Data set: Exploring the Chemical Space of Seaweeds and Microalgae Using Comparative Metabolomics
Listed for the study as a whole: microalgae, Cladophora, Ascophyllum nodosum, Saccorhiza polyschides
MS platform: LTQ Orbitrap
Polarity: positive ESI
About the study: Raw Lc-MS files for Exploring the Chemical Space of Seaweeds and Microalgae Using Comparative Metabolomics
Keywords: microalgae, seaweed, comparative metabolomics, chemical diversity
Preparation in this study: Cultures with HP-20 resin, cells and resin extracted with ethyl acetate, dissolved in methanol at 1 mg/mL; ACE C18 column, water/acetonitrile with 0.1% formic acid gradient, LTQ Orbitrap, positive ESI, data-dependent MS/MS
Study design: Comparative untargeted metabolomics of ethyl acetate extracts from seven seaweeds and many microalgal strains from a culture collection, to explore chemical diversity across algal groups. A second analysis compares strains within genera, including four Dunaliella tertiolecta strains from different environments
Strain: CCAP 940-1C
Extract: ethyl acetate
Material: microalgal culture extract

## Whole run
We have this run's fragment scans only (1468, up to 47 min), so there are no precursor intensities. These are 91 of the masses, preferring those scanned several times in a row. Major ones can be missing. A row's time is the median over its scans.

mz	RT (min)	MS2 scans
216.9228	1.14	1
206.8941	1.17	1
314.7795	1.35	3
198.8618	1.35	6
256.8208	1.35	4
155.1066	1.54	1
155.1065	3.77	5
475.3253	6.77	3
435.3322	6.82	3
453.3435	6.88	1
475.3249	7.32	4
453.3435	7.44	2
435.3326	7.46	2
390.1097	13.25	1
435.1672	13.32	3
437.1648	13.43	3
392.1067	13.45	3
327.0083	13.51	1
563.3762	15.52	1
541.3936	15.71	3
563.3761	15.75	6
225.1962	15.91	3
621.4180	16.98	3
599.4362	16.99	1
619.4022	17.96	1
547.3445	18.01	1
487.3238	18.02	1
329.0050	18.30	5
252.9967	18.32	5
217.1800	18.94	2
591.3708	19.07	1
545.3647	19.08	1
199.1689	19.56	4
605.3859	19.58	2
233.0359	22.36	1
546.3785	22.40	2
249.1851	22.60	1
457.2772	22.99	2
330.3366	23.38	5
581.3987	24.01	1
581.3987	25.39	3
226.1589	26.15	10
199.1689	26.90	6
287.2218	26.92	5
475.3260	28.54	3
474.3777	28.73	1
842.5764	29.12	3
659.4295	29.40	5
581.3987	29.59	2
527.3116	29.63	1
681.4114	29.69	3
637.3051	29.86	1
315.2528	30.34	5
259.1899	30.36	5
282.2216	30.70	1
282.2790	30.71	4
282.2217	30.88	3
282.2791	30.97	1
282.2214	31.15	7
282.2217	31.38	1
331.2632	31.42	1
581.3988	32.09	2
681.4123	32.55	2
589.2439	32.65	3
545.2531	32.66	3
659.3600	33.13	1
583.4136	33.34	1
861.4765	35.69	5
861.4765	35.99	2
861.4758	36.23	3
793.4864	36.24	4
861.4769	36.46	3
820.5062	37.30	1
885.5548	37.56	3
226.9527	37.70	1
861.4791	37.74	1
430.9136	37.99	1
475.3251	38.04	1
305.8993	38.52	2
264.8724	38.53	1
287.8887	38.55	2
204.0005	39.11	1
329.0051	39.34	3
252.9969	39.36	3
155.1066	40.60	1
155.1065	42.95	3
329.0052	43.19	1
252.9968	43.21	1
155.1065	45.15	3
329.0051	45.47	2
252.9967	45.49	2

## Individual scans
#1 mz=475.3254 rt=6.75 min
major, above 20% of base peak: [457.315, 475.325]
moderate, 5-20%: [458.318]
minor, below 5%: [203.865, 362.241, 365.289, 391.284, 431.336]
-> Likely formula C24H44N4O4 ([M+Na]+, ion C24H44N4NaO4+). Confidence 0.89.
Fragment ions: 362.241 C18H33N3NaO3+; 365.289 C18H38N4NaO2+; 431.336 C23H44N4NaO2+ (CO2 lost); 457.315 C24H42N4NaO3+ (H2O lost); 475.325 precursor
Structure candidates for C24H44N4O4 [M+Na]+, most likely first: O=C1CCCCCNC(=O)CCCCCNC(=O)CCCCCNC(=O)CCCCCN1: 0.25; CC(C)CC1NC(=O)C(CC(C)C)NC(=O)C(CC(C)C)NC(=O)C(CC(C)C)NC1=O: 0.16; O=C1CCCCC(=O)NCCCCCCNC(=O)CCCCC(=O)NCCCCCCN1: 0.04; other: 0.55

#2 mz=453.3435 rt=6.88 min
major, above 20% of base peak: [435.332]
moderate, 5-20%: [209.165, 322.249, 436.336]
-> Tentatively O=C1CCCCCNC(=O)CCCCCNC(=O)CCCCCNC(=O)CCCCCN1 (C24H44N4O4, [M+H]+). Confidence 0.65. Likely class: Lactams.
Fragment ions: 209.165 C12H21N2O+; 322.249 C18H32N3O2+; 435.332 C24H43N4O3+ (H2O lost)
Structure candidates for C24H44N4O4 [M+H]+, most likely first: O=C1CCCCCNC(=O)CCCCCNC(=O)CCCCCNC(=O)CCCCCN1: 0.65; other: 0.35

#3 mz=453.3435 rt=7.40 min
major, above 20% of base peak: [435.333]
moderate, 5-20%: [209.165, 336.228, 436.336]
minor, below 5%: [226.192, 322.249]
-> Tentatively O=C1CCCCC(=O)NCCCCCCNC(=O)CCCCC(=O)NCCCCCCN1 (C24H44N4O4, [M+H]+). Confidence 0.65. Likely class: Lactams.
Fragment ions: 209.165 C12H21N2O+; 226.192 C12H24N3O+; 336.228 C18H30N3O3+; 435.333 C24H43N4O3+ (H2O lost)
Structure candidates for C24H44N4O4 [M+H]+, most likely first: O=C1CCCCC(=O)NCCCCCCNC(=O)CCCCC(=O)NCCCCCCN1: 0.65; O=C1CCCCCNC(=O)CCCCCNC(=O)CCCCCNC(=O)CCCCCN1: 0.08; other: 0.27

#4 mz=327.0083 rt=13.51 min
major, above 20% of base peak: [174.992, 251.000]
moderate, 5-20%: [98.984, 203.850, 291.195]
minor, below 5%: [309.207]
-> Likely formula C9H18Cl3O4P ([M+H]+, ion C9H19Cl3O4P+).

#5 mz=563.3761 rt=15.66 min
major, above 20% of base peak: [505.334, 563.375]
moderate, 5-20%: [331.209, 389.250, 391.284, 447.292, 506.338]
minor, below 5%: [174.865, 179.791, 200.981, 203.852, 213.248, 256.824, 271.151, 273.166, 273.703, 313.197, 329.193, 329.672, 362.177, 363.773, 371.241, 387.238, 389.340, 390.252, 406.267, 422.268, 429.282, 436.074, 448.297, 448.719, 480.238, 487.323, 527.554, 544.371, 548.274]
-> Tentatively PPG (9), CC(O)COC(C)COC(C)COC(C)COC(C)COC(C)COC(C)COC(C)COC(C)CO or a related isomer (C27H56O10, [M+Na]+). Confidence 0.59.
Fragment ions: 271.151 C12H24NaO5+; 329.193 C15H30NaO6+; 331.209 C15H32NaO6+; 371.241 C18H36NaO6+; 389.250 C18H38NaO7+; 391.284 C24H39O4+; 429.282 C21H42NaO7+; 447.292 C21H44NaO8+; 487.323 C24H48NaO8+ (C3H8O2 lost); 505.334 C24H50NaO9+ (C3H6O lost); 563.375 precursor
Structure candidates for C27H56O10 [M+Na]+, most likely first: PPG (9), CC(O)COC(C)COC(C)COC(C)COC(C)COC(C)COC(C)COC(C)COC(C)CO: 0.47; other: 0.53

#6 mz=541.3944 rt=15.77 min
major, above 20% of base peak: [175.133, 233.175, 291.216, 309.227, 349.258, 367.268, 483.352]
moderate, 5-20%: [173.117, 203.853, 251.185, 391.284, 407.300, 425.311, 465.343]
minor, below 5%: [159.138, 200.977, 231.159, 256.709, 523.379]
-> Appears at about the same time as scan 5, and the two masses fit one molecule, C27H56O10, as [M+Na]+ there and [M+H]+ here. [M+H]+ of C27H56O10, probably PPG (9), CC(O)COC(C)COC(C)COC(C)COC(C)COC(C)COC(C)COC(C)COC(C)CO. Confidence 0.74.
Fragment ions: 159.138 C9H19O2+; 173.117 C9H17O3+; 175.133 C9H19O3+; 233.175 C12H25O4+; 251.185 C12H27O5+; 291.216 C15H31O5+; 309.227 C15H33O6+; 349.258 C18H37O6+; 367.268 C18H39O7+; 407.300 C21H43O7+; 425.311 C21H45O8+; 465.343 C24H49O8+ (C3H8O2 lost); 483.352 C24H51O9+ (C3H6O lost)
Structure candidates for C27H56O10 [M+H]+, most likely first: PPG (9), CC(O)COC(C)COC(C)COC(C)COC(C)COC(C)COC(C)COC(C)COC(C)CO: 0.74; other: 0.26

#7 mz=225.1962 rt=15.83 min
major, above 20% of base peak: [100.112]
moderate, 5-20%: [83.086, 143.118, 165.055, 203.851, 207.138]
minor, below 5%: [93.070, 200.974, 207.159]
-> [M+H]+ of C13H24N2O, probably Dicyclohexylurea, O=C(NC1CCCCC1)NC1CCCCC1. This scan alone may not settle the call. Confidence 0.74.
Fragment ions: 83.086 C6H11+; 100.112 C6H14N+; 143.118 C7H15N2O+ (C6H10 lost)
Structure candidates for C13H24N2O [M+H]+, most likely first: Dicyclohexylurea, O=C(NC1CCCCC1)NC1CCCCC1: 0.74; other: 0.26

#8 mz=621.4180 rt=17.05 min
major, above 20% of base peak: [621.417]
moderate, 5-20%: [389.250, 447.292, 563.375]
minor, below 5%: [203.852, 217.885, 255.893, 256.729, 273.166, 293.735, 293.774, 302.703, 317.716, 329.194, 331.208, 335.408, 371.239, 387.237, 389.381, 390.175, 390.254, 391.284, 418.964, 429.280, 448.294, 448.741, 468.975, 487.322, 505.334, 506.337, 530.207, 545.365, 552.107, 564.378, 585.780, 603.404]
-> [M+Na]+ of C30H62O11, probably PPG (10), CC(O)COC(C)COC(C)COC(C)COC(C)COC(C)COC(C)COC(C)COC(C)COC(C)CO.

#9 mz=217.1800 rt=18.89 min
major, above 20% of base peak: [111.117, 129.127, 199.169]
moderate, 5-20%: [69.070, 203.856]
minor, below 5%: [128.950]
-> Likely formula C12H24O3 ([M+H]+, ion C12H25O3+). Confidence 0.99.
Fragment ions: 69.070 C5H9+; 111.117 C8H15+; 129.127 C8H17O+ (C4H8O2 lost); 199.169 C12H23O2+ (H2O lost)
Structure candidates for C12H24O3 [M+H]+, most likely first: CC(C)C(=O)OCC(C)(C)C(O)C(C)C: 0.10; 3-hydroxy-2,4,4-trimethylpentyl 2-methylpropanoate, CC(C)C(=O)OCC(C)C(O)C(C)(C)C: 0.03; other: 0.87

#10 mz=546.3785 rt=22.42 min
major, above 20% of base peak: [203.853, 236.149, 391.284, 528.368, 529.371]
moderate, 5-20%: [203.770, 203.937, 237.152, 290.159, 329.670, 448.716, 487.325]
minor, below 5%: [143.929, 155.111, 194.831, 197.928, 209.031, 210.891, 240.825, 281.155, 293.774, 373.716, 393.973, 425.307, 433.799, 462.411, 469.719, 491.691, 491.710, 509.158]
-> Probably LDGTS 22:6, C32H51NO6, as [M+H]+. Confidence 0.76.
Fragment ions: 236.149 C10H22NO5+; 391.284 C24H39O4+; 528.368 C32H50NO5+ (H2O lost)

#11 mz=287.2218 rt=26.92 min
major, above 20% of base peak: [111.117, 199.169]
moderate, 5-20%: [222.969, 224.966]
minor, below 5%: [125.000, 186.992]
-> Likely formula C16H30O4 ([M+H]+, ion C16H31O4+). Confidence 1.00.
Fragment ions: 111.117 C8H15+; 199.169 C12H23O2+ (C4H8O2 lost)
Structure candidates for C16H30O4 [M+H]+, most likely first: 2,2,4-Trimethyl-1,3-pentadienol diisobutyrate, CC(C)C(=O)OCC(C)(C)C(OC(=O)C(C)C)C(C)C: 0.19; CCCOC(=O)C(C)(C)CCC(C)(C)C(=O)OCCC (in silico): 0.04; dipropyl 2-(2-methylpropyl)-2-propan-2-ylpropanedioate, CCCOC(=O)C(CC(C)C)(C(=O)OCCC)C(C)C: 0.03; other: 0.74

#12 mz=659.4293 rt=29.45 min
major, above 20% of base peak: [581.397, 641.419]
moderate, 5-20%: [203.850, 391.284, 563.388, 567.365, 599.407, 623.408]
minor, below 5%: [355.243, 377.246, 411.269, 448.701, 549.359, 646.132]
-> C42H58O6, seen as [M+H]+; assigned to Fucoxanthin, CC(=O)OC1CC(C)(C)C(=C=CC(C)=CC=CC(C)=CC=CC=C(C)C=CC=C(C)C(=O)CC23OC2(C)CC(O)CC3(C)C)C(C)(O)C1. Confidence 0.91.
Fragment ions: 391.284 C24H39O4+; 411.269 C30H35O+; 563.388 C40H51O2+; 623.408 C42H55O4+ (2 H2O lost); 641.419 C42H57O5+ (H2O lost)
Structure candidates for C42H58O6 [M+H]+, most likely first: Fucoxanthin, CC(=O)OC1CC(C)(C)C(=C=CC(C)=CC=CC(C)=CC=CC=C(C)C=CC=C(C)C(=O)CC23OC2(C)CC(O)CC3(C)C)C(C)(O)C1: 0.91; other: 0.09

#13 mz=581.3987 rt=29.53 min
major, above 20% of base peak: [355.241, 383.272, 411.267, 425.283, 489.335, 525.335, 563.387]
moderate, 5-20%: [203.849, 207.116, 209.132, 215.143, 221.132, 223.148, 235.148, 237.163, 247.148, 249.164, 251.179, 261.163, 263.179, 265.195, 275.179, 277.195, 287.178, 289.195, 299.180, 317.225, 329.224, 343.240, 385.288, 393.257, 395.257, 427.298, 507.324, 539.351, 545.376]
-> Likely formula C40H52O3 ([M+H]+, ion C40H53O3+). Confidence 0.76. Likely class: Prenol lipids.
Fragment ions: 207.116 C16H15+; 209.132 C16H17+; 215.143 C15H19O+; 221.132 C17H17+; 223.148 C17H19+; 235.148 C18H19+; 237.163 C18H21+; 247.148 C19H19+; 249.164 C19H21+; 251.179 C19H23+; 261.163 C20H21+; 263.179 C20H23+; 265.195 C20H25+; 275.179 C21H23+; 277.195 C21H25+; 289.195 C22H25+; 299.180 C23H23+; 355.241 C27H31+; 383.272 C29H35+; 385.288 C29H37+; 393.257 C30H33+; 395.257 C26H35O3+; 411.267 C30H35O+; 425.283 C31H37O+; 489.335 C33H45O3+ (C7H8 lost); 525.335 C36H45O3+ (C4H8 lost); 539.351 C37H47O3+ (C3H6 lost); 545.376 C40H49O+ (2 H2O lost)

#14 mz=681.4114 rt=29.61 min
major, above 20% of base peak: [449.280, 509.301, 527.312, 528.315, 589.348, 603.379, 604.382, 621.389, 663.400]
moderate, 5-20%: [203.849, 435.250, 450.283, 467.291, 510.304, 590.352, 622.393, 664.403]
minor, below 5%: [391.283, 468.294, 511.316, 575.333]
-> Tentatively Fucoxanthin, CC(=O)OC1CC(C)(C)C(=C=CC(C)=CC=CC(C)=CC=CC=C(C)C=CC=C(C)C(=O)CC23OC2(C)CC(O)CC3(C)C)C(C)(O)C1 (C42H58O6, [M+Na]+).

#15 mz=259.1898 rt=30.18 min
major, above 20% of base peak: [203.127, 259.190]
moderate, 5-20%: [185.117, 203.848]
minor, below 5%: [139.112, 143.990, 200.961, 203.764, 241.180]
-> Likely formula C14H26O4 ([M+H]+, ion C14H27O4+). This scan alone may not settle the call. Confidence 0.79.
Fragment ions: 185.117 C10H17O3+ (C4H10O lost); 203.127 C10H19O4+ (C4H8 lost); 241.180 C14H25O3+ (H2O lost); 259.190 precursor
Structure candidates for C14H26O4 [M+H]+, most likely first: dibutyladipate, CCCCOC(=O)CCCCC(=O)OCCCC: 0.08; Diisobutyl adipate, CC(C)COC(=O)CCCCC(=O)OCC(C)C: 0.04; 10-butoxy-10-oxodecanoic acid, CCCCOC(=O)CCCCCCCCC(=O)O (in silico): 0.03; other: 0.85

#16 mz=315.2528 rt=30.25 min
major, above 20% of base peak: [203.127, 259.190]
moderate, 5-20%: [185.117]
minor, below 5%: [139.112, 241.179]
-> [M+H]+ of C18H34O4, probably Dibutyl sebacate, CCCCOC(=O)CCCCCCCCC(=O)OCCCC. Confidence 0.87. Likely class: Fatty Acyls.
Fragment ions: 185.117 C10H17O3+; 203.127 C10H19O4+; 259.190 C14H27O4+ (C4H8 lost)
Structure candidates for C18H34O4 [M+H]+, most likely first: Dibutyl sebacate, CCCCOC(=O)CCCCCCCCC(=O)OCCCC: 0.87; other: 0.13

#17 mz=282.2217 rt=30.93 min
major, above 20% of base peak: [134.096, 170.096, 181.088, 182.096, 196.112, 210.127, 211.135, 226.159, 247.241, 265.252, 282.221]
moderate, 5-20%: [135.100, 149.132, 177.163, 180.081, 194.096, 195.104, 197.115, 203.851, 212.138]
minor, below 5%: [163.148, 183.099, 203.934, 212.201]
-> Likely formula C20H27N ([M+H]+, ion C20H28N+). Confidence 0.94. Likely class: Benzene and substituted derivatives.
Fragment ions: 134.096 C9H12N+; 149.132 C11H17+; 163.148 C12H19+; 170.096 C12H12N+; 177.163 C13H21+; 182.096 C13H12N+; 196.112 C14H14N+ (C6H14 lost); 210.127 C15H16N+ (C5H12 lost); 211.135 C15H17N+•; 226.159 C16H20N+ (C4H8 lost); 282.221 precursor

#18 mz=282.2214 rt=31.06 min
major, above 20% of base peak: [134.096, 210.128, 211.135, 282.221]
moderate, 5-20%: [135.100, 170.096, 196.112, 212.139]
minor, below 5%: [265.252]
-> Likely formula C20H27N ([M+H]+, ion C20H28N+). Confidence 0.99. Likely class: Benzene and substituted derivatives.
Fragment ions: 134.096 C9H12N+; 170.096 C12H12N+; 196.112 C14H14N+ (C6H14 lost); 210.128 C15H16N+ (C5H12 lost); 211.135 C15H17N+•; 282.221 precursor
Structure candidates for C20H27N [M+H]+, most likely first: N-phenyl-4-(2,4,4-trimethylpentan-2-yl)aniline, CC(C)(C)CC(C)(C)c1ccc(Nc2ccccc2)cc1: 0.32; DBDPA, CC(C)(C)c1ccc(Nc2ccc(C(C)(C)C)cc2)cc1: 0.04; other: 0.64

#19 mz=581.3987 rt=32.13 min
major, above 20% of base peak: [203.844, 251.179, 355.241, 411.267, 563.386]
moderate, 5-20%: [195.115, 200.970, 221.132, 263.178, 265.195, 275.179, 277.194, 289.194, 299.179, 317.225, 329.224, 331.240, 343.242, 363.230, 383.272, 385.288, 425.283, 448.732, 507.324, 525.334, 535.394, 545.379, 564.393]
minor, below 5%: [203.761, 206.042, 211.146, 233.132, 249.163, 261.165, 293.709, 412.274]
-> Likely formula C40H52O3 ([M+H]+, ion C40H53O3+). Confidence 0.75. Likely class: Prenol lipids.
Fragment ions: 221.132 C17H17+; 233.132 C18H17+; 249.163 C19H21+; 251.179 C19H23+; 265.195 C20H25+; 275.179 C21H23+; 277.194 C21H25+; 299.179 C23H23+; 343.242 C26H31+; 355.241 C27H31+; 383.272 C29H35+; 385.288 C29H37+; 411.267 C30H35O+; 425.283 C31H37O+; 535.394 C39H51O+ (CH2O2 lost); 545.379 C40H49O+ (2 H2O lost)

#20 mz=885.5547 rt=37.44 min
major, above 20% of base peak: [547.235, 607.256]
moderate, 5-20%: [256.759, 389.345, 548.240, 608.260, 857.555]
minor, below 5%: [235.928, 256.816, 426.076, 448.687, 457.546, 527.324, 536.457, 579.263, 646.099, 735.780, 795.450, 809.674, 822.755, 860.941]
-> Likely formula C55H72N4O6 ([M+H]+, ion C55H73N4O6+). Confidence 0.84. Likely class: Tetrapyrroles and derivatives.
Fragment ions: 547.235 C33H31N4O4+; 607.256 C35H35N4O6+; 857.555 C54H73N4O5+ (CO lost)

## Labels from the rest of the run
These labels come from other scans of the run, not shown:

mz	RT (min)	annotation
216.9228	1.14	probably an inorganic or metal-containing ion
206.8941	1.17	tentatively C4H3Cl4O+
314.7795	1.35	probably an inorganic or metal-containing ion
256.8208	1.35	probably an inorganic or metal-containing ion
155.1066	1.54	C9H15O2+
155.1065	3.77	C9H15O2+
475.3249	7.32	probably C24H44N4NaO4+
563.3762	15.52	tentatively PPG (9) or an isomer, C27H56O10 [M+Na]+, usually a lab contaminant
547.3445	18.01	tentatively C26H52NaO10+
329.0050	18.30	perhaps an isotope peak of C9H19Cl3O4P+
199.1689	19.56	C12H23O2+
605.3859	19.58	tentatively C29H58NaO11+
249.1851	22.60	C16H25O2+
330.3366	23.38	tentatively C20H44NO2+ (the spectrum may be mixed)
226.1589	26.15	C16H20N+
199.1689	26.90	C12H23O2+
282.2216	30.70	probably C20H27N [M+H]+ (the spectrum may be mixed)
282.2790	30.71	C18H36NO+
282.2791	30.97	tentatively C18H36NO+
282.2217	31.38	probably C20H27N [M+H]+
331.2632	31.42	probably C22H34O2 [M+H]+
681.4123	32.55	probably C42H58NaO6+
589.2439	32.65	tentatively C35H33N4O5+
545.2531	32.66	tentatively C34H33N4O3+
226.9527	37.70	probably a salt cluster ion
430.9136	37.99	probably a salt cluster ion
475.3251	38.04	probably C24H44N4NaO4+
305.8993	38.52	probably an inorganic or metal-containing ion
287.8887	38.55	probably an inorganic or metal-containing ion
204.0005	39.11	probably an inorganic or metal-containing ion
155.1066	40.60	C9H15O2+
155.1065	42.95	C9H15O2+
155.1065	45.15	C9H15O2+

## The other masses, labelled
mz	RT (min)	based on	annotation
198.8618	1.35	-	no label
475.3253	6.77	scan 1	probably C24H44N4O4 [M+Na]+
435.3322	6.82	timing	probably [M+H-H2O]+ of the molecule that gives 453.3435 (tentatively O=C1CCCCCNC(=O)CCCCCNC(=O)CCCCCNC(=O)CCCCCN1), usually a lab contaminant
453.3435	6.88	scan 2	tentatively O=C1CCCCCNC(=O)CCCCCNC(=O)CCCCCNC(=O)CCCCCN1, C24H44N4O4 [M+H]+, usually a lab contaminant
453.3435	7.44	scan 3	tentatively O=C1CCCCC(=O)NCCCCCCNC(=O)CCCCC(=O)NCCCCCCN1, C24H44N4O4 [M+H]+, usually a lab contaminant
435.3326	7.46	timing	probably [M+H-H2O]+ of the molecule that gives 453.3435 (tentatively O=C1CCCCC(=O)NCCCCCCNC(=O)CCCCC(=O)NCCCCCCN1), usually a lab contaminant
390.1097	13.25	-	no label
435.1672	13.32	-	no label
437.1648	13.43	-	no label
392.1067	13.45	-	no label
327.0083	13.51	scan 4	probably C9H18Cl3O4P [M+H]+
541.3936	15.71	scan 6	likely PPG (9), C27H56O10 [M+H]+, usually a lab contaminant
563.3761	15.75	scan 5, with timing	probably [M+Na]+ of the molecule that gives 541.3936 (likely PPG (9)), usually a lab contaminant
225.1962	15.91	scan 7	likely Dicyclohexylurea, C13H24N2O [M+H]+, usually a lab contaminant
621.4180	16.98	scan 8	likely PPG (10), C30H62O11 [M+Na]+, usually a lab contaminant
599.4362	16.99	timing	probably [M+H]+ of the molecule that gives 621.4180 (likely PPG (10)), usually a lab contaminant
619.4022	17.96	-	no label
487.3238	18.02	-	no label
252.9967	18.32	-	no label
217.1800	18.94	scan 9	probably C12H24O3 [M+H]+
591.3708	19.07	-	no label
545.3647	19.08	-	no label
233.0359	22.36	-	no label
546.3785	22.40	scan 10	likely LDGTS 22:6, C32H51NO6 [M+H]+
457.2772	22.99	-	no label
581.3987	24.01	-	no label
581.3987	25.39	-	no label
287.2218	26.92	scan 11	probably C16H30O4 [M+H]+
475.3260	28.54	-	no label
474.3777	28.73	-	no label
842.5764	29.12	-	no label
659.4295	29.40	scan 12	Fucoxanthin, C42H58O6 [M+H]+
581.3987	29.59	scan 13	probably C40H52O3 [M+H]+
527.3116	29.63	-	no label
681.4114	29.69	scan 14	tentatively Fucoxanthin, C42H58O6 [M+Na]+
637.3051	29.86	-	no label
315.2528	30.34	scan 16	likely Dibutyl sebacate, C18H34O4 [M+H]+, usually a lab contaminant
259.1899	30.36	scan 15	probably C14H26O4 [M+H]+
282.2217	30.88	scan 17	probably C20H27N [M+H]+
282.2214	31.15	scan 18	probably C20H27N [M+H]+
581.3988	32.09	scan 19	probably C40H52O3 [M+H]+
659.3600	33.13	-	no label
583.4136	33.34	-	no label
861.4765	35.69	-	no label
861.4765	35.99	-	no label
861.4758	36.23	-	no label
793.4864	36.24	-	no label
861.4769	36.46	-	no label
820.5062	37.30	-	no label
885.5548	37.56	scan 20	probably C55H72N4O6 [M+H]+
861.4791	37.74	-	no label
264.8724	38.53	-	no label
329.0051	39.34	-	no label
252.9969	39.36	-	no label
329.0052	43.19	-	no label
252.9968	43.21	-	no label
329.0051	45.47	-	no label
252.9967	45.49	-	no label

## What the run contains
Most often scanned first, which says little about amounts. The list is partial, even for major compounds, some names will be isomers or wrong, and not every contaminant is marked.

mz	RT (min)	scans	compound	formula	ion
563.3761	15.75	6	likely PPG (9), usually a lab contaminant	C27H56O10	probably [M+Na]+
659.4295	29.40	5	Fucoxanthin	C42H58O6	[M+H]+
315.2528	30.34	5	likely Dibutyl sebacate, usually a lab contaminant	C18H34O4	[M+H]+
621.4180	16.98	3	likely PPG (10), usually a lab contaminant	C30H62O11	[M+Na]+
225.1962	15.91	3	likely Dicyclohexylurea, usually a lab contaminant	C13H24N2O	[M+H]+
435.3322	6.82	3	tentatively O=C1CCCCCNC(=O)CCCCCNC(=O)CCCCCNC(=O)CCCCCN1, usually a lab contaminant	C24H44N4O4	probably [M+H-H2O]+
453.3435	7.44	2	tentatively O=C1CCCCC(=O)NCCCCCCNC(=O)CCCCC(=O)NCCCCCCN1, usually a lab contaminant	C24H44N4O4	[M+H]+
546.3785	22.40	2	likely LDGTS 22:6	C32H51NO6	[M+H]+